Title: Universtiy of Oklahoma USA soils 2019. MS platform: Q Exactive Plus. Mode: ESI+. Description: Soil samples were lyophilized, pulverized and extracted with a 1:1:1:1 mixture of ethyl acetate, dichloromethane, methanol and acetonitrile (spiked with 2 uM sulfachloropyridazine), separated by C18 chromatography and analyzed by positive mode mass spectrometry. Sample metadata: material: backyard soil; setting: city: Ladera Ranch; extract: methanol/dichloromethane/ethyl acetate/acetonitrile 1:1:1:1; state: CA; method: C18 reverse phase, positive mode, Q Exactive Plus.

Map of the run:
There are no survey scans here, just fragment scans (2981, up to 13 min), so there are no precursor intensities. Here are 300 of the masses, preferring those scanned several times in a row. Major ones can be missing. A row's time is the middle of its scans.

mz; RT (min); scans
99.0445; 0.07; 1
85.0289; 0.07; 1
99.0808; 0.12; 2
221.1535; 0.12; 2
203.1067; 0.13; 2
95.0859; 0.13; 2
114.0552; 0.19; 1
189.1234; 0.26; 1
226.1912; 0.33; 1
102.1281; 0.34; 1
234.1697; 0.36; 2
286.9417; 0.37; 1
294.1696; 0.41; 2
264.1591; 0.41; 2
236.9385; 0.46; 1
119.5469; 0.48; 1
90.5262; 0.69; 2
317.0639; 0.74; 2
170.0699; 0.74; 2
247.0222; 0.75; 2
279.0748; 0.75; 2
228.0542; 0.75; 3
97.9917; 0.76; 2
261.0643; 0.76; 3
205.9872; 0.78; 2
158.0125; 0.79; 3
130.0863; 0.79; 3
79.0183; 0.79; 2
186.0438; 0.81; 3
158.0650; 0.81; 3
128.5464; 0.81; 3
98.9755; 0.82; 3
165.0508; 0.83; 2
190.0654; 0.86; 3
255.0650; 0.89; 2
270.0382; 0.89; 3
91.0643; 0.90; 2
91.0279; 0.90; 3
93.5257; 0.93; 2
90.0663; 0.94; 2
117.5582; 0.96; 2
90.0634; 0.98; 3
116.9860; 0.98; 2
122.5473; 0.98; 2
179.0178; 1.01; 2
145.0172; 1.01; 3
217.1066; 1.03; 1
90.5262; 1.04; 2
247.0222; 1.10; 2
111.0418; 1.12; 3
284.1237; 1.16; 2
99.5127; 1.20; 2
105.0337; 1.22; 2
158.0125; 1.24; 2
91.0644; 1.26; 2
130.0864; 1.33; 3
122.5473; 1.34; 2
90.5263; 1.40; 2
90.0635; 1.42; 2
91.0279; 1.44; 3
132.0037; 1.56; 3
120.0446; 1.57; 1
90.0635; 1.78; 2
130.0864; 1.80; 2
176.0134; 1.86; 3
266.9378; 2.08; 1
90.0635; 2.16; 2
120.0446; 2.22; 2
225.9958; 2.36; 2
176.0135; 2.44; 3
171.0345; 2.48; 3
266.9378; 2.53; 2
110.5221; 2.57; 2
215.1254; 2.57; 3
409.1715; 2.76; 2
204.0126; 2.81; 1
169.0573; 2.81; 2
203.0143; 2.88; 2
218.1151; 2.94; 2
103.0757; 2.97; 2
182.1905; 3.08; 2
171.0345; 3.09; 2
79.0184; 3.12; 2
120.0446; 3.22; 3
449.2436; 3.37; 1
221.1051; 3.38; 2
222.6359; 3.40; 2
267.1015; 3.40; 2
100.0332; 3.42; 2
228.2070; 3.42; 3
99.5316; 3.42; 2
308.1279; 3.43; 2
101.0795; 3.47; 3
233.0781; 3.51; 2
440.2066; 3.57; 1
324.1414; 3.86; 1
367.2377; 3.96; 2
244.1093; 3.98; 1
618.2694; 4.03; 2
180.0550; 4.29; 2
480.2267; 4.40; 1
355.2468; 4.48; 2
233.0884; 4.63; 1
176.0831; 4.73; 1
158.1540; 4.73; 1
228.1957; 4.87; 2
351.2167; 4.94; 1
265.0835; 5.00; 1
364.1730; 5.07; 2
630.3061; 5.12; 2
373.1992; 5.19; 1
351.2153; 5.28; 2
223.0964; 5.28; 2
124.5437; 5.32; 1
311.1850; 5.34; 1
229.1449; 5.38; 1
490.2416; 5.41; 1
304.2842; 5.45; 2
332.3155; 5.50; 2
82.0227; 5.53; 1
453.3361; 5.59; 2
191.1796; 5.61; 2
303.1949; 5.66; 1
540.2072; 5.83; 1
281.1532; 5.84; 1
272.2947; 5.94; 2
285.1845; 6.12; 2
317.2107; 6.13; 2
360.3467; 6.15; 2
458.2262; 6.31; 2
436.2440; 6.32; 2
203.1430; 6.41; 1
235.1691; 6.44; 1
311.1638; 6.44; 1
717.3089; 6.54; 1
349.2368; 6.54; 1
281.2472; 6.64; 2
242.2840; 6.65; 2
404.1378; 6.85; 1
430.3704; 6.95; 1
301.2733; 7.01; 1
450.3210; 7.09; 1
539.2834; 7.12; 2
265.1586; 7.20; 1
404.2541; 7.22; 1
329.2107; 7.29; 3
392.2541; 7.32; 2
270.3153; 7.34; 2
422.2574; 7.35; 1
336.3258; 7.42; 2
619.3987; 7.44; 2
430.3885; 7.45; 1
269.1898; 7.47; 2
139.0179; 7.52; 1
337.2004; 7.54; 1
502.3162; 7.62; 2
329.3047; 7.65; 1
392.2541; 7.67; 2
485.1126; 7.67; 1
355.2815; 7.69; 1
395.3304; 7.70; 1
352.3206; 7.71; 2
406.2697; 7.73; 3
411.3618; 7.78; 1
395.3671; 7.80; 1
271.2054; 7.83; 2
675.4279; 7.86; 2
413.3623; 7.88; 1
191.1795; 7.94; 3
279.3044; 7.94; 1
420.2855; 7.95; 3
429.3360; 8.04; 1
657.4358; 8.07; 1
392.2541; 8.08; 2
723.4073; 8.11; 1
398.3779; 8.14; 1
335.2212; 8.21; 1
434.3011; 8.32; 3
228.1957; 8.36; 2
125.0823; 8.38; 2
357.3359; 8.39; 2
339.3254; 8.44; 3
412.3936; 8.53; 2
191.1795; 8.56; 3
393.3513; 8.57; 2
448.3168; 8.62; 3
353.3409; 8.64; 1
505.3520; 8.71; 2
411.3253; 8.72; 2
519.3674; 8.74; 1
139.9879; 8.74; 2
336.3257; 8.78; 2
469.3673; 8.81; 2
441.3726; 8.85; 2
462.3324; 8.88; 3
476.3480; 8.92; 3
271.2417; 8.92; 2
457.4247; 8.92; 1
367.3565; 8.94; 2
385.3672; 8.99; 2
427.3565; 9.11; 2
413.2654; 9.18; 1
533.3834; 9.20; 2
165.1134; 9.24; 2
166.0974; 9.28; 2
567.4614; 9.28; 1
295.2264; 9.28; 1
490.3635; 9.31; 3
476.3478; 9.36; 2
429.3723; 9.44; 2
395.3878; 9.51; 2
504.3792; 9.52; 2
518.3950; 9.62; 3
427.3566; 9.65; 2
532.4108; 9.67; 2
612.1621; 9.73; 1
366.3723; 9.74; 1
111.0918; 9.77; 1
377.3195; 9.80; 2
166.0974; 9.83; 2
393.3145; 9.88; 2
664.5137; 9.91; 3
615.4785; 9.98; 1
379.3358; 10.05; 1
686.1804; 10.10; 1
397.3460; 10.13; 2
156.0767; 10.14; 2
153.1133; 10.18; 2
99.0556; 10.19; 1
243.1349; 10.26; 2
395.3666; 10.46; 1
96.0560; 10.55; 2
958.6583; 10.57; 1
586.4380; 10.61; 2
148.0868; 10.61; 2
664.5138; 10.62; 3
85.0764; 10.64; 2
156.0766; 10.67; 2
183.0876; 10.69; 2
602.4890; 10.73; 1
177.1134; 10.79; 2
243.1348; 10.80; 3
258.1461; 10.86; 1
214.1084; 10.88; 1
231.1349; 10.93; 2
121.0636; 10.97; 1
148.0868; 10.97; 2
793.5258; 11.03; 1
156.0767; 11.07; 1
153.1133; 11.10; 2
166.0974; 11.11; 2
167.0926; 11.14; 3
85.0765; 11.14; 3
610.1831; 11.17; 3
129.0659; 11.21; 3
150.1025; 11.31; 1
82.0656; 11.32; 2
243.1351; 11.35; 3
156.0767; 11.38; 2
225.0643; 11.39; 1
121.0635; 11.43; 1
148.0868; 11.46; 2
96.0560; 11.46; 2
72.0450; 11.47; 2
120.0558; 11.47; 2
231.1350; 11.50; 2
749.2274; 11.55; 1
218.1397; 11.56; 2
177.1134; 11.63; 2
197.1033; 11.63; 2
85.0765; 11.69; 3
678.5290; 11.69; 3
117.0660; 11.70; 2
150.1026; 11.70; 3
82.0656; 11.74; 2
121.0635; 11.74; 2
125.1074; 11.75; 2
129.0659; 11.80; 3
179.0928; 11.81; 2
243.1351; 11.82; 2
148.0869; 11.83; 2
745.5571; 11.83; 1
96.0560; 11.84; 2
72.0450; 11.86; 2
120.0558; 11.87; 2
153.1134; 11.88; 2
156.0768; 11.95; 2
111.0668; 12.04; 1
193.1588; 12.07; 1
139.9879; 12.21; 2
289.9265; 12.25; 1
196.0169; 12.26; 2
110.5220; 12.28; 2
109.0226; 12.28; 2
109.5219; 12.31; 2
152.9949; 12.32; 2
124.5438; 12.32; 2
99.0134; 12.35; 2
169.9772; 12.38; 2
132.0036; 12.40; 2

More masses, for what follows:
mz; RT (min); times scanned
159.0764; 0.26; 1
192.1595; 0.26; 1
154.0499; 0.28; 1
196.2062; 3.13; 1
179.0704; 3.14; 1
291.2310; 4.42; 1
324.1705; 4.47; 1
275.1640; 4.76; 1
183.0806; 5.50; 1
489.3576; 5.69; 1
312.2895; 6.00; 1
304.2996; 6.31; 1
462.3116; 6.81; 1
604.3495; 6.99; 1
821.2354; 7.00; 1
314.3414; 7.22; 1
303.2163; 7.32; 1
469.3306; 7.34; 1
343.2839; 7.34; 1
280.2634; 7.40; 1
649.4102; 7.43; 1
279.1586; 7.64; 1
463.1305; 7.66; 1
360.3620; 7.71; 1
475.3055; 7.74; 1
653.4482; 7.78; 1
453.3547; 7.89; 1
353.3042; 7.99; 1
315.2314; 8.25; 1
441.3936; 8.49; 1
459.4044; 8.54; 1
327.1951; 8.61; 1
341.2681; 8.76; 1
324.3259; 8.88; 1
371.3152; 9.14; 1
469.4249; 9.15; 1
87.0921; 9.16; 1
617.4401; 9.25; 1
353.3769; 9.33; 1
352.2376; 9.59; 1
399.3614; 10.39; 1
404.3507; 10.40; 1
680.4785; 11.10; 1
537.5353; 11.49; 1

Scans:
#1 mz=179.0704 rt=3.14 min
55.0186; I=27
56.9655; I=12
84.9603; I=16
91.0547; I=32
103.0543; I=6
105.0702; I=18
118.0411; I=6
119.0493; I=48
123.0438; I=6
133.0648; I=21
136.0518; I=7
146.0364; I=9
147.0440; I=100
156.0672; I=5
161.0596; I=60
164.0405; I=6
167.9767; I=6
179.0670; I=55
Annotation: Coniferyl aldehyde, C10H10O3, [M+H]+, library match (level 2). SMILES COc1cc(C=CC=O)ccc1O. Compound class: Benzenoids > Phenols.
Assigned peaks:
  m/z 161.0596 C10H9O2+ loss of H2O
  m/z 147.0440 C9H7O2+ coumaroyl acylium
  m/z 133.0648 C9H9O+ loss of CH2O2
  m/z 123.0438 C7H7O2+ loss of C3H4O
  m/z 119.0493 C8H7O+ loss of C2H4O2
  m/z 105.0702 C8H9+ loss of C2H2O3
  m/z 103.0543 C8H7+ loss of C2H4O3
  m/z 91.0547 C7H7+ benzyl/tropylium
  m/z 55.0186 C3H3O+

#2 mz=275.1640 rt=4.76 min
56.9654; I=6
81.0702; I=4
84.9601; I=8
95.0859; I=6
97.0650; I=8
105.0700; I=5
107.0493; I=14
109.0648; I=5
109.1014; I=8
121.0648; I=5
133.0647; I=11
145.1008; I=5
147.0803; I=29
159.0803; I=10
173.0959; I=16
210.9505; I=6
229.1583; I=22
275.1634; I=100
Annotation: [M+H]+ of C17H22O3; best candidate, uncertain: Podocarpic acid, CC1(C(=O)O)CCCC2(C)c3cc(O)ccc3CCC12. Confidence 0.53.
Assigned peaks:
  m/z 275.1634 C17H23O3+ precursor
  m/z 229.1583 C16H21O+ loss of CH2O2
  m/z 173.0959 C12H13O+
  m/z 159.0803 C11H11O+
  m/z 147.0803 C10H11O+
  m/z 145.1008 C11H13+
  m/z 133.0647 C9H9O+
  m/z 121.0648 C8H9O+
  m/z 109.1014 C8H13+
  m/z 109.0648 C7H9O+
  m/z 107.0493 C7H7O+
  m/z 105.0700 C8H9+
  m/z 97.0650 C6H9O+
  m/z 95.0859 C7H11+
  m/z 81.0702 C6H9+
Ranked candidates for C17H22O3 [M+H]+:
  Podocarpic acid, CC1(C(=O)O)CCCC2(C)c3cc(O)ccc3CCC12, p=0.53
  13-Hydroxy-8,11,13-podocarpatrien-18-oic acid, CC1(C(=O)O)CCCC2(C)c3ccc(O)cc3CCC12, p=0.16
  none of these, p=0.31

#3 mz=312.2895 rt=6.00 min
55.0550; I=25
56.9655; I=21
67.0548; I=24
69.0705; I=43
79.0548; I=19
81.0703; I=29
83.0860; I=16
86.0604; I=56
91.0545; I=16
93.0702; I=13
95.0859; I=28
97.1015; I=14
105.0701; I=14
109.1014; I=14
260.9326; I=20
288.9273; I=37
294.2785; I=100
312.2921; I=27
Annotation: A weak lead: SPB 19:2;O2, C19H37NO2, [M+H]+. Confidence 0.85.
Assigned peaks:
  m/z 312.2921 C19H38NO2+ precursor
  m/z 294.2785 C19H36NO+ loss of H2O
  m/z 109.1014 C8H13+
  m/z 105.0701 C8H9+
  m/z 97.1015 C7H13+
  m/z 95.0859 C7H11+
  m/z 93.0702 C7H9+
  m/z 91.0545 C7H7+
  m/z 86.0604 C4H8NO+
  m/z 83.0860 C6H11+
  m/z 81.0703 C6H9+
  m/z 79.0548 C6H7+
  m/z 69.0705 C5H9+
  m/z 67.0548 C5H7+
  m/z 55.0550 C4H7+

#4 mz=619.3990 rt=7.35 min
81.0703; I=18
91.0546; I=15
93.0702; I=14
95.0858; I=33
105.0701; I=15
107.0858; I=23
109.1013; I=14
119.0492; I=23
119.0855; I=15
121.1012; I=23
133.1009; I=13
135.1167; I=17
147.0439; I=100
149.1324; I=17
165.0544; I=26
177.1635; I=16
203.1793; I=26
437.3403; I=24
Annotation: Tentatively 3-O-cis-Coumaroylmaslinic acid, CC1(C)CCC2(C(=O)O)CCC3(C)C(=CCC4C5(C)CC(O)C(OC(=O)C=Cc6ccc(O)cc6)C(C)(C)C5CCC43C)C2C1 or a related isomer (C39H54O6, [M+H]+). Confidence 0.51. Likely class: Prenol lipids.
Assigned peaks:
  m/z 437.3403 C30H45O2+
  m/z 203.1793 C15H23+
  m/z 177.1635 C13H21+
  m/z 165.0544 C9H9O3+
  m/z 149.1324 C11H17+
  m/z 147.0439 C9H7O2+
  m/z 135.1167 C10H15+
  m/z 133.1009 C10H13+
  m/z 121.1012 C9H13+
  m/z 119.0855 C9H11+
  m/z 119.0492 C8H7O+
  m/z 109.1013 C8H13+
  m/z 107.0858 C8H11+
  m/z 105.0701 C8H9+
  m/z 95.0858 C7H11+
  m/z 93.0702 C7H9+
  m/z 91.0546 C7H7+
  m/z 81.0703 C6H9+
Ranked candidates for C39H54O6 [M+H]+:
  3-O-cis-Coumaroylmaslinic acid, CC1(C)CCC2(C(=O)O)CCC3(C)C(=CCC4C5(C)CC(O)C(OC(=O)C=Cc6ccc(O)cc6)C(C)(C)C5CCC43C)C2C1, p=0.12
  CC1CCC2(C(=O)O)CCC3(C)C(=CCC4C5(C)CC(O)C(OC(=O)C=Cc6ccc(O)cc6)C(C)(C)C5CCC43C)C2C1C, p=0.07
  coumaroylhederagenin, CC1(C)CCC2(C(=O)O)CCC3(C)C(=CCC4C5(C)CCC(O)C(C)(COC(=O)C=Cc6ccc(O)cc6)C5CCC43C)C2C1, p=0.03
  none of these, p=0.78

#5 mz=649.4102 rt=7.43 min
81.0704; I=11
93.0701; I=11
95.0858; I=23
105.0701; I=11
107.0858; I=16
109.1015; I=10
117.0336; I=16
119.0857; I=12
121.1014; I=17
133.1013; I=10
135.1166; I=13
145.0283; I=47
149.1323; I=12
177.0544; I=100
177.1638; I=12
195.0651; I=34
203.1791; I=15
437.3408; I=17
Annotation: Tentatively Eucalyptolic acid, COc1cc(C=CC(=O)OC2C(O)CC3(C)C(CCC4(C)C3CC=C3C5CC(C)(C)CCC5(C(=O)O)CCC34C)C2(C)C)ccc1O or a related isomer (C40H56O7, [M+H]+). Confidence 0.52. Likely class: Prenol lipids.
Assigned peaks:
  m/z 437.3408 C30H45O2+
  m/z 203.1791 C15H23+
  m/z 195.0651 C10H11O4+
  m/z 177.1638 C13H21+
  m/z 177.0544 C10H9O3+
  m/z 149.1323 C11H17+
  m/z 145.0283 C9H5O2+
  m/z 135.1166 C10H15+
  m/z 133.1013 C10H13+
  m/z 121.1014 C9H13+
  m/z 119.0857 C9H11+
  m/z 117.0336 C8H5O+
  m/z 109.1015 C8H13+
  m/z 107.0858 C8H11+
  m/z 105.0701 C8H9+
  m/z 95.0858 C7H11+
  m/z 93.0701 C7H9+
  m/z 81.0704 C6H9+

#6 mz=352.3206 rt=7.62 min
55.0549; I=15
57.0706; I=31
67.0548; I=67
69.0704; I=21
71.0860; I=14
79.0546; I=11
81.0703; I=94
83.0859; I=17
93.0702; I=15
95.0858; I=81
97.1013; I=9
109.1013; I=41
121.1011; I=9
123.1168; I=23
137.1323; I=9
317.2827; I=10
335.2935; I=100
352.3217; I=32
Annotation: A weak lead: FA 22:3, C22H38O2, [M+NH4]+. Confidence 0.51.
Assigned peaks:
  m/z 352.3217 C22H42NO2+ precursor
  m/z 335.2935 C22H39O2+ loss of NH3
  m/z 137.1323 C10H17+
  m/z 123.1168 C9H15+
  m/z 121.1011 C9H13+
  m/z 109.1013 C8H13+
  m/z 97.1013 C7H13+
  m/z 95.0858 C7H11+
  m/z 93.0702 C7H9+
  m/z 83.0859 C6H11+
  m/z 81.0703 C6H9+
  m/z 79.0546 C6H7+
  m/z 71.0860 C5H11+
  m/z 69.0704 C5H9+
  m/z 67.0548 C5H7+
  m/z 57.0706 C4H9+
  m/z 55.0549 C4H7+

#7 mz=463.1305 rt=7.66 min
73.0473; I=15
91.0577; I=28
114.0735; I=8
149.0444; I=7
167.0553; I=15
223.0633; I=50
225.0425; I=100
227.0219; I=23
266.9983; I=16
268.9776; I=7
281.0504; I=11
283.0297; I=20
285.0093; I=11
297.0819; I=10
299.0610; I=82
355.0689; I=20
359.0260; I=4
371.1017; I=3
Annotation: [M+H-2H2O]+ of C23H25F3N2O5S; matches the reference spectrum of CC1CN(c2ccc(OC(F)(F)F)cc2)CC(C)N1S(=O)(=O)c1cccc2c1CC(C(=O)O)C2.
Assigned peaks:
  m/z 355.0689 C19H10F3N2O2+
  m/z 299.0610 C16H13NO3S+•
  m/z 297.0819 C20H10FN2+
  m/z 283.0297 C15H9NO3S+•
  m/z 281.0504 C16H11NO2S+•
  m/z 91.0577 C4H11S+

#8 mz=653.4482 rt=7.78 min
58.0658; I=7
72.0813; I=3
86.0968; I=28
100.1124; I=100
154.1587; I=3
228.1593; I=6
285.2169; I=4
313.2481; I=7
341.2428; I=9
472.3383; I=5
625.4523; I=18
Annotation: Tentatively Sporidesmolide II, CCC(C)C1N=C(O)C(C(C)C)OC(=O)C(CC(C)C)N(C)C(=O)C(C(C)C)N=C(O)C(C(C)C)OC(=O)C(CC(C)C)N=C1O or a related isomer (C34H60N4O8, [M+H]+). Confidence 0.61. Likely class: Peptidomimetics.
Assigned peaks:
  m/z 625.4523 C33H61N4O7+ loss of CO
  m/z 472.3383 C24H46N3O6+
  m/z 341.2428 C18H33N2O4+
  m/z 313.2481 C17H33N2O3+
  m/z 228.1593 C12H22NO3+
  m/z 100.1124 C6H14N+
  m/z 86.0968 C5H12N+
  m/z 58.0658 C3H8N+

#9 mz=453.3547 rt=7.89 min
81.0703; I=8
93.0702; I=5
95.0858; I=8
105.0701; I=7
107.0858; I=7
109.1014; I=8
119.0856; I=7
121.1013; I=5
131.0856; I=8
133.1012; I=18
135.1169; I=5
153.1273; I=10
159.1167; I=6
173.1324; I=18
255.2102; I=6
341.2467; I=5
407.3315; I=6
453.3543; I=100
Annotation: A weak lead: MG 22:0;O, C25H50O5, [M+Na]+. Another ion of the same compound would help confirm this. Confidence 0.50.
Assigned peaks:
  m/z 453.3543 C25H50NaO5+ precursor
  m/z 173.1324 C13H17+
  m/z 159.1167 C12H15+
  m/z 153.1273 C10H17O+
  m/z 135.1169 C10H15+
  m/z 133.1012 C10H13+
  m/z 131.0856 C10H11+
  m/z 121.1013 C9H13+
  m/z 119.0856 C9H11+
  m/z 109.1014 C8H13+
  m/z 107.0858 C8H11+
  m/z 105.0701 C8H9+
  m/z 95.0858 C7H11+
  m/z 93.0702 C7H9+
  m/z 81.0703 C6H9+

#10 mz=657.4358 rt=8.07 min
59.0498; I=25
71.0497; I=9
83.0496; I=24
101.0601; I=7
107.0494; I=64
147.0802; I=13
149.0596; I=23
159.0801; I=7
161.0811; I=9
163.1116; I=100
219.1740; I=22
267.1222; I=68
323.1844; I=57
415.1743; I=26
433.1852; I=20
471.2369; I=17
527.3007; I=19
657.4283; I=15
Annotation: Likely CC(C)(C)c1cc(CCC(=O)OCC(CO)(CO)COC(=O)CCc2cc(C(C)(C)C)c(O)c(C(C)(C)C)c2)cc(C(C)(C)C)c1O (C39H60O8, [M+H]+). Confidence 0.71. Likely class: Benzene and substituted derivatives.
Assigned peaks:
  m/z 527.3007 C31H43O7+
  m/z 471.2369 C27H35O7+
  m/z 433.1852 C23H29O8+
  m/z 415.1743 C23H27O7+
  m/z 323.1844 C18H27O5+
  m/z 267.1222 C14H19O5+
  m/z 219.1740 C15H23O+
  m/z 163.1116 C11H15O+
  m/z 161.0811 C7H13O4+
  m/z 159.0801 C11H11O+
  m/z 149.0596 C9H9O2+
  m/z 147.0802 C10H11O+
  m/z 107.0494 C7H7O+ hydroxybenzyl
  m/z 101.0601 C5H9O2+
  m/z 83.0496 C5H7O+
  m/z 71.0497 C4H7O+
  m/z 59.0498 C3H7O+
Ranked candidates for C39H60O8 [M+H]+:
  CC(C)(C)c1cc(CCC(=O)OCC(CO)(CO)COC(=O)CCc2cc(C(C)(C)C)c(O)c(C(C)(C)C)c2)cc(C(C)(C)C)c1O, p=0.71
  none of these, p=0.29

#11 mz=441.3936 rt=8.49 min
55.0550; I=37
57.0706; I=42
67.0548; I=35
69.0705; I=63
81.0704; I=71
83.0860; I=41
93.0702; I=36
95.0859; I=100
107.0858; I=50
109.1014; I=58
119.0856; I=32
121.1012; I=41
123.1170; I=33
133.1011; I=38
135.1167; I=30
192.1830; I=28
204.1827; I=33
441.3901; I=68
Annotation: Level 3: C27H52O4 | [M+H]+ | MG 24:1 or isomer. (monoacylglycerol).
Assigned peaks:
  m/z 441.3901 C27H53O4+ precursor
  m/z 135.1167 C10H15+
  m/z 133.1011 C10H13+
  m/z 123.1170 C9H15+
  m/z 121.1012 C9H13+
  m/z 119.0856 C9H11+
  m/z 109.1014 C8H13+
  m/z 107.0858 C8H11+
  m/z 95.0859 C7H11+
  m/z 93.0702 C7H9+
  m/z 83.0860 C6H11+
  m/z 81.0704 C6H9+
  m/z 69.0705 C5H9+
  m/z 67.0548 C5H7+
  m/z 57.0706 C4H9+
  m/z 55.0550 C4H7+

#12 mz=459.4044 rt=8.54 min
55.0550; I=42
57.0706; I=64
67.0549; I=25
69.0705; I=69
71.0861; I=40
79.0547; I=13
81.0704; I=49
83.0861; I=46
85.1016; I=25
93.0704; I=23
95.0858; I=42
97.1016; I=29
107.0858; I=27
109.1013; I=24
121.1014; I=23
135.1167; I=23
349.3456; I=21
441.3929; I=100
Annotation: A weak lead: MG 24:0;O, C27H54O5, [M+H]+. Confidence 0.56.
Assigned peaks:
  m/z 441.3929 C27H53O4+ loss of H2O
  m/z 349.3456 C24H45O+
  m/z 135.1167 C10H15+
  m/z 121.1014 C9H13+
  m/z 109.1013 C8H13+
  m/z 107.0858 C8H11+
  m/z 97.1016 C7H13+
  m/z 95.0858 C7H11+
  m/z 93.0704 C7H9+
  m/z 85.1016 C6H13+
  m/z 83.0861 C6H11+
  m/z 81.0704 C6H9+
  m/z 79.0547 C6H7+
  m/z 71.0861 C5H11+
  m/z 69.0705 C5H9+
  m/z 67.0549 C5H7+
  m/z 57.0706 C4H9+
  m/z 55.0550 C4H7+

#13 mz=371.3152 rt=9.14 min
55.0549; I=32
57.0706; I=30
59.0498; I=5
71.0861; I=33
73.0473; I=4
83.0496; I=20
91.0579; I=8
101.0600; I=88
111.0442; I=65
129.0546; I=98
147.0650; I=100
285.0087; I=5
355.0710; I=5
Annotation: [M+H]+, C22H42O4, C(C)C(CCCC)COC(=O)CCCCC(=O)OCC(CC)CCCC, Di(2-ethylhexyl) adipate [level 2]. Belongs to Fatty Acyls.
Assigned peaks:
  m/z 147.0650 C6H11O4+
  m/z 129.0546 C6H9O3+
  m/z 111.0442 C6H7O2+
  m/z 101.0600 C5H9O2+
  m/z 83.0496 C5H7O+
  m/z 71.0861 C5H11+
  m/z 57.0706 C4H9+
  m/z 55.0549 C4H7+

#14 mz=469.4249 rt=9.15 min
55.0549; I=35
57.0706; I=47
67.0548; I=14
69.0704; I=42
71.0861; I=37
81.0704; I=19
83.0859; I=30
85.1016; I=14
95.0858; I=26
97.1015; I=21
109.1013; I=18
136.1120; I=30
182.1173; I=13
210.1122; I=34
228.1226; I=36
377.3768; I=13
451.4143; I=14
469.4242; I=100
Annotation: Likely the lipid MG 26:1 (C29H56O4, [M+H]+). Confidence 0.72.
Assigned peaks:
  m/z 469.4242 C29H57O4+ precursor
  m/z 451.4143 C29H55O3+ loss of H2O
  m/z 377.3768 C26H49O+ loss of C3H8O3
  m/z 109.1013 C8H13+
  m/z 97.1015 C7H13+
  m/z 95.0858 C7H11+
  m/z 85.1016 C6H13+
  m/z 83.0859 C6H11+
  m/z 81.0704 C6H9+
  m/z 71.0861 C5H11+
  m/z 69.0704 C5H9+
  m/z 67.0548 C5H7+
  m/z 57.0706 C4H9+
  m/z 55.0549 C4H7+

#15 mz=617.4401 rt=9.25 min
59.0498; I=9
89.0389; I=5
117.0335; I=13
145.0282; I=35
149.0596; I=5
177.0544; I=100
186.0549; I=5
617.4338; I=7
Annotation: Tentatively COc1cc(C=CC(=O)OCC2COC(=O)CCCCCCCCCCCCCCCCCCCCCCCO2)ccc1O or a related isomer (C37H60O7, [M+H]+). Confidence 0.50.
Assigned peaks:
  m/z 177.0544 C10H9O3+
  m/z 149.0596 C9H9O2+
  m/z 145.0282 C9H5O2+
  m/z 117.0335 C8H5O+
  m/z 89.0389 C7H5+
  m/z 59.0498 C3H7O+
Ranked candidates:
  COc1cc(C=CC(=O)OCC2COC(=O)CCCCCCCCCCCCCCCCCCCCCCCO2)ccc1O as [M+H]+, p=0.32
  COc1cc(C=CC(=O)OCCCCCCCCCCCCCCCCCCCCCCCC(=O)OCC(O)CO)ccc1O as [M+H-H2O]+, p=0.09
  none of these, p=0.59

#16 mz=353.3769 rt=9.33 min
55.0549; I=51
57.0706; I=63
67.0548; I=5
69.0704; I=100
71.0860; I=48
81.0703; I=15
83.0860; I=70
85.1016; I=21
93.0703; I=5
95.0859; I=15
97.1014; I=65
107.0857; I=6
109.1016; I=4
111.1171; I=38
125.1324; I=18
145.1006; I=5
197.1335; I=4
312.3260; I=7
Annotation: A weak lead: FOH 24:1, C24H48O, [M+H]+. Confidence 0.56.
Assigned peaks:
  m/z 125.1324 C9H17+
  m/z 111.1171 C8H15+
  m/z 97.1014 C7H13+
  m/z 95.0859 C7H11+
  m/z 85.1016 C6H13+
  m/z 83.0860 C6H11+
  m/z 81.0703 C6H9+
  m/z 71.0860 C5H11+
  m/z 69.0704 C5H9+
  m/z 67.0548 C5H7+
  m/z 57.0706 C4H9+
  m/z 55.0549 C4H7+

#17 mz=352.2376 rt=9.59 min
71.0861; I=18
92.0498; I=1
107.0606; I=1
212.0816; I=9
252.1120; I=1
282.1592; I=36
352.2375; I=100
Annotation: Level 2: C22H29N3O | [M+H]+ | CC(C)(CC)c1cc(C(C)(C)CC)cc(-n2nc3ccccc3n2)c1O. Belongs to Organoheterocyclic compounds / Azoles.
Assigned peaks:
  m/z 352.2375 C22H30N3O+ precursor
  m/z 282.1592 C17H20N3O+ loss of C5H10
  m/z 212.0816 C12H10N3O+
  m/z 107.0606 C6H7N2+
  m/z 92.0498 C6H6N+
  m/z 71.0861 C5H11+

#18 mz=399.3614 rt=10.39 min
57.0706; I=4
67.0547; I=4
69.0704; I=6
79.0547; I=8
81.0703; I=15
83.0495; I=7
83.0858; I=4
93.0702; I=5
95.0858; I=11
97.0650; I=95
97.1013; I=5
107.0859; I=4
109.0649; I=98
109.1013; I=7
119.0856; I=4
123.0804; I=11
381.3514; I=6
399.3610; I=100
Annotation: [M+H]+ of C28H46O; best candidate, uncertain: campest-4-en-3-one, CC(C)C(C)CCC(C)C1CCC2C3CCC4=CC(=O)CCC4(C)C3CCC12C. Confidence 0.70. Likely class: Steroids and steroid derivatives.
Assigned peaks:
  m/z 399.3610 C28H47O+ precursor
  m/z 381.3514 C28H45+ loss of H2O
  m/z 123.0804 C8H11O+
  m/z 109.1013 C8H13+
  m/z 109.0649 C7H9O+
  m/z 97.1013 C7H13+
  m/z 97.0650 C6H9O+
  m/z 95.0858 C7H11+
  m/z 93.0702 C7H9+
  m/z 83.0858 C6H11+
  m/z 83.0495 C5H7O+
  m/z 81.0703 C6H9+
  m/z 79.0547 C6H7+
  m/z 69.0704 C5H9+
Ranked candidates for C28H46O [M+H]+:
  campest-4-en-3-one, CC(C)C(C)CCC(C)C1CCC2C3CCC4=CC(=O)CCC4(C)C3CCC12C, p=0.70
  CCC(C)CCCC(C)C1CCC2C3CCC4=CC(=O)CCC4(C)C3CCC12C, p=0.03
  none of these, p=0.27

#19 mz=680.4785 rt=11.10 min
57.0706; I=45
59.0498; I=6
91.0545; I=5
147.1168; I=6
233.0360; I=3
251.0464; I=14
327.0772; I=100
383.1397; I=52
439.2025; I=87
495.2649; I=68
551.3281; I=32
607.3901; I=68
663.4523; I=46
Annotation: Likely Tris(2,4-di-tert-butylphenyl)phosphate, CC(C)(C)c1ccc(OP(=O)(Oc2ccc(C(C)(C)C)cc2C(C)(C)C)Oc2ccc(C(C)(C)C)cc2C(C)(C)C)c(C(C)(C)C)c1 (C42H63O4P, [M+NH4]+). Confidence 0.71. Likely class: Organic phosphoric acids and derivatives.
Assigned peaks:
  m/z 663.4523 C42H64O4P+ loss of NH3
  m/z 607.3901 C38H56O4P+ loss of C4H11N
  m/z 551.3281 C34H48O4P+
  m/z 495.2649 C30H40O4P+
  m/z 439.2025 C26H32O4P+
  m/z 383.1397 C22H24O4P+
  m/z 327.0772 C18H16O4P+
  m/z 251.0464 C12H12O4P+
  m/z 147.1168 C11H15+
  m/z 91.0545 C7H7+
  m/z 59.0498 C3H7O+
  m/z 57.0706 C4H9+
Ranked candidates for C42H63O4P [M+NH4]+:
  Tris(2,4-di-tert-butylphenyl)phosphate, CC(C)(C)c1ccc(OP(=O)(Oc2ccc(C(C)(C)C)cc2C(C)(C)C)Oc2ccc(C(C)(C)C)cc2C(C)(C)C)c(C(C)(C)C)c1, p=0.71
  none of these, p=0.29

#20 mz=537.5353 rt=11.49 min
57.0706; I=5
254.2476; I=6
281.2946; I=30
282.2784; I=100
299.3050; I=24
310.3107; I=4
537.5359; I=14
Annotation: Tentatively N-[2-(hexadecanoylamino)ethyl]hexadecanamide, CCCCCCCCCCCCCCCC(=O)NCCNC(=O)CCCCCCCCCCCCCCC or a related isomer (C34H68N2O2, [M+H]+). Confidence 0.57. Likely class: Fatty Acyls.
Assigned peaks:
  m/z 537.5359 C34H69N2O2+ precursor
  m/z 310.3107 C20H40NO+
  m/z 299.3050 C18H39N2O+
  m/z 282.2784 C18H36NO+
  m/z 281.2946 C18H37N2+
  m/z 254.2476 C16H32NO+
  m/z 57.0706 C4H9+

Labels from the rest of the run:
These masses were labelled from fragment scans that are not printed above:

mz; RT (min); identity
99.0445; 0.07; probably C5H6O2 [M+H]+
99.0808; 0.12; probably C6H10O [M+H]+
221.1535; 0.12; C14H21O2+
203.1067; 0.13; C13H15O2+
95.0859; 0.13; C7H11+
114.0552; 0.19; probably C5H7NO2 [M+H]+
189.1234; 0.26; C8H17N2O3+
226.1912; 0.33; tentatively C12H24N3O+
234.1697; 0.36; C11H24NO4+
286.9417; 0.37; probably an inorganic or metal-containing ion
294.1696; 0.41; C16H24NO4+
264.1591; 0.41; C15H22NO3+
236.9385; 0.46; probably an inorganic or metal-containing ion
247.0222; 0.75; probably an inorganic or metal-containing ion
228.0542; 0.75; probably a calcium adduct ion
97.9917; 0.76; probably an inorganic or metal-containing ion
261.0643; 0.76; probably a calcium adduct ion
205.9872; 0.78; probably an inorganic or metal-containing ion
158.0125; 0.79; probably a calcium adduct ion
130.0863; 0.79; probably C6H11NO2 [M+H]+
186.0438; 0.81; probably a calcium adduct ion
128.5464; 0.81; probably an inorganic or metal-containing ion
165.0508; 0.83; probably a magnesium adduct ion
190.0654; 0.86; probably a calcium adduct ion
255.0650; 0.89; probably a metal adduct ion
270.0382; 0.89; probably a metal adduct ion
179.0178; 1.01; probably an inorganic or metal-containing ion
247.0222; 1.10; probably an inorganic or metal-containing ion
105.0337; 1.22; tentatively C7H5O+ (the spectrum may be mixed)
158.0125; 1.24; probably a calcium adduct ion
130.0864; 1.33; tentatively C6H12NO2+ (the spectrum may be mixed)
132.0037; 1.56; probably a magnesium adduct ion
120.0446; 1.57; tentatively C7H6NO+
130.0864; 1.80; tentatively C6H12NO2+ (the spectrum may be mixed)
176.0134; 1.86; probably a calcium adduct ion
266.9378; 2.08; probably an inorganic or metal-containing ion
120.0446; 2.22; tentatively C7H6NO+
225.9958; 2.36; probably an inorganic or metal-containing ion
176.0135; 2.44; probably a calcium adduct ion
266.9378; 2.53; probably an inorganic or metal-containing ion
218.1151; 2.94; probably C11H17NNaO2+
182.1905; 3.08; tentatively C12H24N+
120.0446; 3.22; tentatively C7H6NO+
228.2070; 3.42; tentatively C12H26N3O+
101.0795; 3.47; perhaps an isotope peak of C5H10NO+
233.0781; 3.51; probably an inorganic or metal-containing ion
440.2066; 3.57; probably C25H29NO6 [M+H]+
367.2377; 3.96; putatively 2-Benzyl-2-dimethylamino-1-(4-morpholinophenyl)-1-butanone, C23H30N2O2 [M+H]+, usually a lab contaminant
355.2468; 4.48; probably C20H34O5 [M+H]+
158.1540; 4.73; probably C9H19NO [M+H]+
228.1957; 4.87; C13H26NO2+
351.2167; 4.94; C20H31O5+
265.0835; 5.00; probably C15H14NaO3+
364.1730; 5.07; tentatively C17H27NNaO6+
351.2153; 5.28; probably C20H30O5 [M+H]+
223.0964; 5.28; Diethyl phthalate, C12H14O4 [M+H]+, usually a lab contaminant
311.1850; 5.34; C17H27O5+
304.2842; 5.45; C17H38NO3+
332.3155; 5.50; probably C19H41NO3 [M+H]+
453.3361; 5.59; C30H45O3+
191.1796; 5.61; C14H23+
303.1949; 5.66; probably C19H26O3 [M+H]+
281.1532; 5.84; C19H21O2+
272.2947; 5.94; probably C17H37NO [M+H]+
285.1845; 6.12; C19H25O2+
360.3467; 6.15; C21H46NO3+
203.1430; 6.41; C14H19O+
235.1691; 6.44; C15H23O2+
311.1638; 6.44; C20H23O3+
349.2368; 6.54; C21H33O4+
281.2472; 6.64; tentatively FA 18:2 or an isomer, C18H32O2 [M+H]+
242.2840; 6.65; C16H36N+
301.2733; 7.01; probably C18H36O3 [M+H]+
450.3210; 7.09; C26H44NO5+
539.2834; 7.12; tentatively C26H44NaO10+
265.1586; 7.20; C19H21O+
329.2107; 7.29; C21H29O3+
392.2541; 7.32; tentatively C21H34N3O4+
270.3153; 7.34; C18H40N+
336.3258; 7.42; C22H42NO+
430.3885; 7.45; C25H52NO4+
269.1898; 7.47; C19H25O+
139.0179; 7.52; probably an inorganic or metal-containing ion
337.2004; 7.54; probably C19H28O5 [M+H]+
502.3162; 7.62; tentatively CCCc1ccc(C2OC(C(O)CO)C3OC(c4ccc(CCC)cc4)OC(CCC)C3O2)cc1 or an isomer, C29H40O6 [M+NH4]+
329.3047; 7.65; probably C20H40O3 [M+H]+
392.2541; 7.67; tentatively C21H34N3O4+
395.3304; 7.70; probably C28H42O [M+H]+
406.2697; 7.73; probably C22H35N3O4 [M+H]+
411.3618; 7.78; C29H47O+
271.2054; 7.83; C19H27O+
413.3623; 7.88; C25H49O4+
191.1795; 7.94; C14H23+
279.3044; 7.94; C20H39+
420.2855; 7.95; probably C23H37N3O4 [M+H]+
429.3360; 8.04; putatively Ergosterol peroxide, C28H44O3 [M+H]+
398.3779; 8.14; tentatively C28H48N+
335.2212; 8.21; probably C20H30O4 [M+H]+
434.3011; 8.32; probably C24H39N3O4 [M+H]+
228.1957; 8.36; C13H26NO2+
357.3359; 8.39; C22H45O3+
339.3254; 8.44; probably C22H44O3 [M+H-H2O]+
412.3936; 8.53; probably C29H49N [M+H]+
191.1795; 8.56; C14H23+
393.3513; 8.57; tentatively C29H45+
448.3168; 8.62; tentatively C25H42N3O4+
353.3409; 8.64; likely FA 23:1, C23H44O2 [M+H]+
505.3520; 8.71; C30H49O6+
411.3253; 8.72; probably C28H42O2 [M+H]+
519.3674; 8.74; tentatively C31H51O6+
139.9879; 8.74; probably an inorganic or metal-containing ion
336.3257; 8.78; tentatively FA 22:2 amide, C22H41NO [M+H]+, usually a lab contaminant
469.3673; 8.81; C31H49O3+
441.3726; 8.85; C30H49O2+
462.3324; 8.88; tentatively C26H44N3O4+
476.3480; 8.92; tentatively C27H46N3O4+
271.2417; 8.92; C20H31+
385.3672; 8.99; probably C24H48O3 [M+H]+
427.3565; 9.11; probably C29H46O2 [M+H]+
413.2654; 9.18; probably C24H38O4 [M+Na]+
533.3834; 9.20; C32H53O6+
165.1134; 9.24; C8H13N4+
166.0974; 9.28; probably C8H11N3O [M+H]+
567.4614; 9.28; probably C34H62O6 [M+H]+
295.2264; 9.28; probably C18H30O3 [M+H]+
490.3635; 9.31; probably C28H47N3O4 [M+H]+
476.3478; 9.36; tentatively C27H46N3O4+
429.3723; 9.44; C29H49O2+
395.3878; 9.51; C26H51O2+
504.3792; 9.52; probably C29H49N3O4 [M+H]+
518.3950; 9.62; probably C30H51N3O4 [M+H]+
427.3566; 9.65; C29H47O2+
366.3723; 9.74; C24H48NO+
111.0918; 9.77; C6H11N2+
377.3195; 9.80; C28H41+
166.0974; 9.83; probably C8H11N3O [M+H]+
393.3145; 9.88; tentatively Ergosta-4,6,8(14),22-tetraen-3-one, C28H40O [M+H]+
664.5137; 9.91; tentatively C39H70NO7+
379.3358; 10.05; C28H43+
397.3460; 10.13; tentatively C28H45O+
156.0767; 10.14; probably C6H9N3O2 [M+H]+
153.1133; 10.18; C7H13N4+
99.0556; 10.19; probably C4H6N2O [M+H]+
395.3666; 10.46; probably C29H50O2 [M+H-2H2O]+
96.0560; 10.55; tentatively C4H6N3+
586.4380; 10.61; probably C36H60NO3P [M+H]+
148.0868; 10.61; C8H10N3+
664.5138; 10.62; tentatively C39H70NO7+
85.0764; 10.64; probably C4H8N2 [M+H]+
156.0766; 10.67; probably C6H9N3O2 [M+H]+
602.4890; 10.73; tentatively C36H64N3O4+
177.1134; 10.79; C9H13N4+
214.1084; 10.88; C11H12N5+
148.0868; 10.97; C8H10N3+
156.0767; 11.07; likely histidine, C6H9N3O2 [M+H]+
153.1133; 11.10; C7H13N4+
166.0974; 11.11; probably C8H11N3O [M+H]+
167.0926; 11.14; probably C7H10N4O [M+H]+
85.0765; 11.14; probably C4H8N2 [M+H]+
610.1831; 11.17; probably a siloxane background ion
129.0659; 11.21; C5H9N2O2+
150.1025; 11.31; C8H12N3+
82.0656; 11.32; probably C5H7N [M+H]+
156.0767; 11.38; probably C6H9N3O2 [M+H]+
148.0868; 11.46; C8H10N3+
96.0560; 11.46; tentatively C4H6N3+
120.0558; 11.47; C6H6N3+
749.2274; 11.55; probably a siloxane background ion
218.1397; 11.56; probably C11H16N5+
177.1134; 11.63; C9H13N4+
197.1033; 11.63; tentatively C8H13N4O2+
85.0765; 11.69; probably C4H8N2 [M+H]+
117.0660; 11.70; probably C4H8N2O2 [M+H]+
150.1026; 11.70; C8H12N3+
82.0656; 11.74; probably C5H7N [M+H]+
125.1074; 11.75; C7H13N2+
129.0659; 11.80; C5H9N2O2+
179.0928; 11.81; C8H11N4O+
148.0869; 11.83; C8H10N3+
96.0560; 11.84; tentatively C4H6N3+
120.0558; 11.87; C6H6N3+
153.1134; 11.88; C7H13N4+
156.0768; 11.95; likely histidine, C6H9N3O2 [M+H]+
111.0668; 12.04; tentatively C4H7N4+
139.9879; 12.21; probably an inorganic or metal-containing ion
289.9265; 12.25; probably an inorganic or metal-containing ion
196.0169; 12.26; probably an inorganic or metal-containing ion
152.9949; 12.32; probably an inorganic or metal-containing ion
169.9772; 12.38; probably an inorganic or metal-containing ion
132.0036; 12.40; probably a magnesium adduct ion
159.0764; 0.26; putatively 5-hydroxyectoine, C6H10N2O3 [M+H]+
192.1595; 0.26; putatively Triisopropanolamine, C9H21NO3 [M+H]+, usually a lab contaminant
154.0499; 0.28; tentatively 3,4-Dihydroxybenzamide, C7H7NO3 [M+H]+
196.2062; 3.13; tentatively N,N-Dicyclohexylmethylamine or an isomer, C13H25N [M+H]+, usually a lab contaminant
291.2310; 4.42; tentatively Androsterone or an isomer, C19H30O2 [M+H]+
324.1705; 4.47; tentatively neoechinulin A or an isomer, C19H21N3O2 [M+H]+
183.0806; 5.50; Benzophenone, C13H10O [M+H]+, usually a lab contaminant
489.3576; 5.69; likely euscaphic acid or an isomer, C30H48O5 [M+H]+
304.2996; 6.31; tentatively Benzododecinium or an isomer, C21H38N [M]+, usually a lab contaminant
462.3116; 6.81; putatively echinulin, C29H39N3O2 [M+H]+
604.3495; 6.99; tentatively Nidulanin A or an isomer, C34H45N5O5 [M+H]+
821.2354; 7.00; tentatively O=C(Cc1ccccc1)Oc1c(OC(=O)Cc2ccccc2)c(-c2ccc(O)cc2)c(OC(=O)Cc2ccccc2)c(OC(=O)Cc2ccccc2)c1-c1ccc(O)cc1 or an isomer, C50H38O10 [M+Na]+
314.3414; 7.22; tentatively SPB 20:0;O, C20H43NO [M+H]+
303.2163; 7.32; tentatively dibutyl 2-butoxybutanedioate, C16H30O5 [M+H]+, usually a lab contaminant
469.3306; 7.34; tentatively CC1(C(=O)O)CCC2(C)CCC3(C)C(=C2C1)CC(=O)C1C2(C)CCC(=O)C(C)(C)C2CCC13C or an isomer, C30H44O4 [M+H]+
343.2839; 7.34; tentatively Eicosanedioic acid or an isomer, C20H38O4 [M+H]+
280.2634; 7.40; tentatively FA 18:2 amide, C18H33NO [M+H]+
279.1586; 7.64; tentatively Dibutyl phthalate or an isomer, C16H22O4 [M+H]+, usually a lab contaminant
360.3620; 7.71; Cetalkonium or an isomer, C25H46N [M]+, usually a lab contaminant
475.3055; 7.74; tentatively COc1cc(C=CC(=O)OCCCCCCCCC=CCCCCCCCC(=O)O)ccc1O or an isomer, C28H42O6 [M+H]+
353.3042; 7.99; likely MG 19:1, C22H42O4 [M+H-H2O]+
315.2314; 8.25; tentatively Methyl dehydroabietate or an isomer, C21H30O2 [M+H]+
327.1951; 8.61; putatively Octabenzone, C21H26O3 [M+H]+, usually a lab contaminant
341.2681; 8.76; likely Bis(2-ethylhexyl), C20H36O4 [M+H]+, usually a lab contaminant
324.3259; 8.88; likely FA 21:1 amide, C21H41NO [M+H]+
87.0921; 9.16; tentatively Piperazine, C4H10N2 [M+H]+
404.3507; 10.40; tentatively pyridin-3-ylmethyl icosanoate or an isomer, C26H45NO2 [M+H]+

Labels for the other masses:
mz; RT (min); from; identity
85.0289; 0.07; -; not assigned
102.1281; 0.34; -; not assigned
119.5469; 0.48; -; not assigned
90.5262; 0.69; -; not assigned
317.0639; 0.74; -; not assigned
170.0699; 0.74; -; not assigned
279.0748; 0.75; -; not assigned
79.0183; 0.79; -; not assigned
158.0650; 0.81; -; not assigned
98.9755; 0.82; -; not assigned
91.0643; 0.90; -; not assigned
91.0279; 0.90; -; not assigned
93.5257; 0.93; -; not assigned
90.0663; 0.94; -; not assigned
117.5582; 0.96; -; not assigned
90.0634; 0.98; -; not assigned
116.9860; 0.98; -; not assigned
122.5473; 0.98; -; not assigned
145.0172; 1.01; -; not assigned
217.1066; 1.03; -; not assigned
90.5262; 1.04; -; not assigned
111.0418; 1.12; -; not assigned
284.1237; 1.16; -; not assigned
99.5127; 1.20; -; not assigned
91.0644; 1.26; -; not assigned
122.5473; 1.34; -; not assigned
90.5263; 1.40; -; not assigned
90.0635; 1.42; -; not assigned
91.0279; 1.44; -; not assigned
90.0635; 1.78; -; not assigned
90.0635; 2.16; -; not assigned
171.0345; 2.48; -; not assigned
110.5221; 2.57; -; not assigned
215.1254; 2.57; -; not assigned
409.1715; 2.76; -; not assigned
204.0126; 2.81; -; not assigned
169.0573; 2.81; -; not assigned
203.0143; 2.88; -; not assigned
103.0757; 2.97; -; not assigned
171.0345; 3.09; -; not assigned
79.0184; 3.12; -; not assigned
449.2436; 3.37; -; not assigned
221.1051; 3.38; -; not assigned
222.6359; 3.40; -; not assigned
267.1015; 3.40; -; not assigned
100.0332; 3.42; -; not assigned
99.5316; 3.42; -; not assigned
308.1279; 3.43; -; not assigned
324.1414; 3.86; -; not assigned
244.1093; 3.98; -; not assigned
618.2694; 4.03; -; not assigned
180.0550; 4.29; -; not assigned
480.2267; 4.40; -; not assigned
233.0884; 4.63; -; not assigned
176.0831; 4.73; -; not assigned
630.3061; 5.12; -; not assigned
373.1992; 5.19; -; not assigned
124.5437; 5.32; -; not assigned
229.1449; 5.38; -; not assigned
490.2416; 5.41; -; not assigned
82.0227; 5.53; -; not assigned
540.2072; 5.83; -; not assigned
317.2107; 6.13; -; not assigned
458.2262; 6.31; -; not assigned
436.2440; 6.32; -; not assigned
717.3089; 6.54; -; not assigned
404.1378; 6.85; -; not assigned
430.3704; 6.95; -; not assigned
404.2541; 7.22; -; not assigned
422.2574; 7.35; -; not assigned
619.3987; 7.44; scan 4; tentatively 3-O-cis-Coumaroylmaslinic acid or an isomer, C39H54O6 [M+H]+
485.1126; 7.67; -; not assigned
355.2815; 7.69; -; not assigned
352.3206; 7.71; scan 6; tentatively FA 22:3, C22H38O2 [M+NH4]+
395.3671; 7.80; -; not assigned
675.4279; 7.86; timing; probably [M+Na]+ of the molecule that gives 653.4482 (tentatively Sporidesmolide II or an isomer)
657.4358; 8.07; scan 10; likely CC(C)(C)c1cc(CCC(=O)OCC(CO)(CO)COC(=O)CCc2cc(C(C)(C)C)c(O)c(C(C)(C)C)c2)cc(C(C)(C)C)c1O, C39H60O8 [M+H]+, usually a lab contaminant
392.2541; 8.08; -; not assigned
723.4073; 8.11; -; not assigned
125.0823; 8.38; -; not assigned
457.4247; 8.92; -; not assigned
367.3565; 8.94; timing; probably [M+H-H2O]+ of the molecule that gives 385.3672 (C24H48O3)
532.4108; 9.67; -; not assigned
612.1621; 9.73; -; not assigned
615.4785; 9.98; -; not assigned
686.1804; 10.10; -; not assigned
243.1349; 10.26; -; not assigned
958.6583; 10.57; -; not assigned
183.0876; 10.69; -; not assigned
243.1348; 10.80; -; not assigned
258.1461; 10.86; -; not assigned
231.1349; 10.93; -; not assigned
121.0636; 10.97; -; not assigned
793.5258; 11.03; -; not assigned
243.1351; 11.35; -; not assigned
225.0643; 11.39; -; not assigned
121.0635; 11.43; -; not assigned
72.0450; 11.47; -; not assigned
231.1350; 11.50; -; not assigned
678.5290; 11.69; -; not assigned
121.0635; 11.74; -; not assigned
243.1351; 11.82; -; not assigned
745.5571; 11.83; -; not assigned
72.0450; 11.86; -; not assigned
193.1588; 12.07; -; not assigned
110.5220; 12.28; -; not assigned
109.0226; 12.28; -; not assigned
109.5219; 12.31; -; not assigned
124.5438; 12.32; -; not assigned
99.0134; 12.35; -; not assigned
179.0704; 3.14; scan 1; putatively Coniferyl aldehyde, C10H10O3 [M+H]+
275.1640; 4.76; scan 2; tentatively Podocarpic acid, C17H22O3 [M+H]+
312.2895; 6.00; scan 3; tentatively SPB 19:2;O2, C19H37NO2 [M+H]+
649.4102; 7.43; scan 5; tentatively Eucalyptolic acid or an isomer, C40H56O7 [M+H]+
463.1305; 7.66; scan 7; putatively CC1CN(c2ccc(OC(F)(F)F)cc2)CC(C)N1S(=O)(=O)c1cccc2c1CC(C(=O)O)C2, C23H25F3N2O5S [M+H-2H2O]+
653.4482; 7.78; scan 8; tentatively Sporidesmolide II or an isomer, C34H60N4O8 [M+H]+
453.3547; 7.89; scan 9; tentatively MG 22:0;O, C25H50O5 [M+Na]+
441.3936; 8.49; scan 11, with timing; tentatively MG 24:1 or an isomer, C27H52O4 [M+H]+, though it may just be [M+H-H2O]+ of the molecule that gives 459.4044 (tentatively MG 24:0;O)
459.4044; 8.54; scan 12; tentatively MG 24:0;O, C27H54O5 [M+H]+
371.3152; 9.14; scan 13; putatively Di(2-ethylhexyl) adipate, C22H42O4 [M+H]+, usually a lab contaminant
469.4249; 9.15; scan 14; likely MG 26:1, C29H56O4 [M+H]+
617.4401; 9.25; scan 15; tentatively COc1cc(C=CC(=O)OCC2COC(=O)CCCCCCCCCCCCCCCCCCCCCCCO2)ccc1O or an isomer, C37H60O7 [M+H]+
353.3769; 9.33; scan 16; tentatively FOH 24:1, C24H48O [M+H]+
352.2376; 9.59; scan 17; putatively CCC(C)(C)c1cc(-n2nc3ccccc3n2)c(O)c(C(C)(C)CC)c1, C22H29N3O [M+H]+, usually a lab contaminant
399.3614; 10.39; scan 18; tentatively campest-4-en-3-one, C28H46O [M+H]+
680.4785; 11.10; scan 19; likely Tris(2,4-di-tert-butylphenyl)phosphate, C42H63O4P [M+NH4]+, usually a lab contaminant
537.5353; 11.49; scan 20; tentatively N-[2-(hexadecanoylamino)ethyl]hexadecanamide or an isomer, C34H68N2O2 [M+H]+, usually a lab contaminant

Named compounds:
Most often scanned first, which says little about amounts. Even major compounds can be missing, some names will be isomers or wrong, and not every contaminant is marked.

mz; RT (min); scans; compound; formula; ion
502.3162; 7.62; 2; tentatively CCCc1ccc(C2OC(C(O)CO)C3OC(c4ccc(CCC)cc4)OC(CCC)C3O2)cc1 or an isomer; C29H40O6; [M+NH4]+
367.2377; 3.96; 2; putatively 2-Benzyl-2-dimethylamino-1-(4-morpholinophenyl)-1-butanone, usually a lab contaminant; C23H30N2O2; [M+H]+
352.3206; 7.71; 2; tentatively FA 22:3; C22H38O2; [M+NH4]+
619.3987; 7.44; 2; tentatively 3-O-cis-Coumaroylmaslinic acid or an isomer; C39H54O6; [M+H]+
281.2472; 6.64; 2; tentatively FA 18:2 or an isomer; C18H32O2; [M+H]+
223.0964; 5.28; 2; Diethyl phthalate, usually a lab contaminant; C12H14O4; [M+H]+
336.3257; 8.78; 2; tentatively FA 22:2 amide, usually a lab contaminant; C22H41NO; [M+H]+
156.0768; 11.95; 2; likely histidine; C6H9N3O2; [M+H]+
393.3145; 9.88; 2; tentatively Ergosta-4,6,8(14),22-tetraen-3-one; C28H40O; [M+H]+
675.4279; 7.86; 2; tentatively Sporidesmolide II or an isomer; C34H60N4O8; probably [M+Na]+
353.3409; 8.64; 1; likely FA 23:1; C23H44O2; [M+H]+
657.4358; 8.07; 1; likely CC(C)(C)c1cc(CCC(=O)OCC(CO)(CO)COC(=O)CCc2cc(C(C)(C)C)c(O)c(C(C)(C)C)c2)cc(C(C)(C)C)c1O, usually a lab contaminant; C39H60O8; [M+H]+
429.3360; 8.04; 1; putatively Ergosterol peroxide; C28H44O3; [M+H]+
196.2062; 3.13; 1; tentatively N,N-Dicyclohexylmethylamine or an isomer, usually a lab contaminant; C13H25N; [M+H]+
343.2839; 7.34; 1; tentatively Eicosanedioic acid or an isomer; C20H38O4; [M+H]+
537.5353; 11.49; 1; tentatively N-[2-(hexadecanoylamino)ethyl]hexadecanamide or an isomer, usually a lab contaminant; C34H68N2O2; [M+H]+
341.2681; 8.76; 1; likely Bis(2-ethylhexyl), usually a lab contaminant; C20H36O4; [M+H]+
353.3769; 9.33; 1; tentatively FOH 24:1; C24H48O; [M+H]+
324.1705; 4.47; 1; tentatively neoechinulin A or an isomer; C19H21N3O2; [M+H]+
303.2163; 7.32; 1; tentatively dibutyl 2-butoxybutanedioate, usually a lab contaminant; C16H30O5; [M+H]+
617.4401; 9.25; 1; tentatively COc1cc(C=CC(=O)OCC2COC(=O)CCCCCCCCCCCCCCCCCCCCCCCO2)ccc1O or an isomer; C37H60O7; [M+H]+
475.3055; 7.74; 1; tentatively COc1cc(C=CC(=O)OCCCCCCCCC=CCCCCCCCC(=O)O)ccc1O or an isomer; C28H42O6; [M+H]+
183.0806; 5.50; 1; Benzophenone, usually a lab contaminant; C13H10O; [M+H]+
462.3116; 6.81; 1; putatively echinulin; C29H39N3O2; [M+H]+
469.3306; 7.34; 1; tentatively CC1(C(=O)O)CCC2(C)CCC3(C)C(=C2C1)CC(=O)C1C2(C)CCC(=O)C(C)(C)C2CCC13C or an isomer; C30H44O4; [M+H]+
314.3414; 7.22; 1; tentatively SPB 20:0;O; C20H43NO; [M+H]+
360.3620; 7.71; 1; Cetalkonium or an isomer, usually a lab contaminant; C25H46N; [M]+
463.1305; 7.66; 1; putatively CC1CN(c2ccc(OC(F)(F)F)cc2)CC(C)N1S(=O)(=O)c1cccc2c1CC(C(=O)O)C2; C23H25F3N2O5S; [M+H-2H2O]+
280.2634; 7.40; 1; tentatively FA 18:2 amide; C18H33NO; [M+H]+
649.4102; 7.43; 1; tentatively Eucalyptolic acid or an isomer; C40H56O7; [M+H]+
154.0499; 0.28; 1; tentatively 3,4-Dihydroxybenzamide; C7H7NO3; [M+H]+
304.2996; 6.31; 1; tentatively Benzododecinium or an isomer, usually a lab contaminant; C21H38N; [M]+
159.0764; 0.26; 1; putatively 5-hydroxyectoine; C6H10N2O3; [M+H]+
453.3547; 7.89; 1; tentatively MG 22:0;O; C25H50O5; [M+Na]+
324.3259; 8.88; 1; likely FA 21:1 amide; C21H41NO; [M+H]+
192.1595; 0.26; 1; putatively Triisopropanolamine, usually a lab contaminant; C9H21NO3; [M+H]+
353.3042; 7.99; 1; likely MG 19:1; C22H42O4; [M+H-H2O]+
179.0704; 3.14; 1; putatively Coniferyl aldehyde; C10H10O3; [M+H]+
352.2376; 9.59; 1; putatively CCC(C)(C)c1cc(-n2nc3ccccc3n2)c(O)c(C(C)(C)CC)c1, usually a lab contaminant; C22H29N3O; [M+H]+
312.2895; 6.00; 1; tentatively SPB 19:2;O2; C19H37NO2; [M+H]+
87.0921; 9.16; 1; tentatively Piperazine; C4H10N2; [M+H]+
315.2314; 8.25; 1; tentatively Methyl dehydroabietate or an isomer; C21H30O2; [M+H]+
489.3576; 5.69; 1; likely euscaphic acid or an isomer; C30H48O5; [M+H]+
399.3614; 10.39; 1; tentatively campest-4-en-3-one; C28H46O; [M+H]+
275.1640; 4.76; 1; tentatively Podocarpic acid; C17H22O3; [M+H]+
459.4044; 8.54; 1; tentatively MG 24:0;O; C27H54O5; [M+H]+
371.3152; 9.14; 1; putatively Di(2-ethylhexyl) adipate, usually a lab contaminant; C22H42O4; [M+H]+
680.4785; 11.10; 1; likely Tris(2,4-di-tert-butylphenyl)phosphate, usually a lab contaminant; C42H63O4P; [M+NH4]+
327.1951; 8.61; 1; putatively Octabenzone, usually a lab contaminant; C21H26O3; [M+H]+
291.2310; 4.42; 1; tentatively Androsterone or an isomer; C19H30O2; [M+H]+
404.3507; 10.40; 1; tentatively pyridin-3-ylmethyl icosanoate or an isomer; C26H45NO2; [M+H]+
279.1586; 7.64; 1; tentatively Dibutyl phthalate or an isomer, usually a lab contaminant; C16H22O4; [M+H]+
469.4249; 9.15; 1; likely MG 26:1; C29H56O4; [M+H]+
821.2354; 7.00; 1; tentatively O=C(Cc1ccccc1)Oc1c(OC(=O)Cc2ccccc2)c(-c2ccc(O)cc2)c(OC(=O)Cc2ccccc2)c(OC(=O)Cc2ccccc2)c1-c1ccc(O)cc1 or an isomer; C50H38O10; [M+Na]+
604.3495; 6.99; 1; tentatively Nidulanin A or an isomer; C34H45N5O5; [M+H]+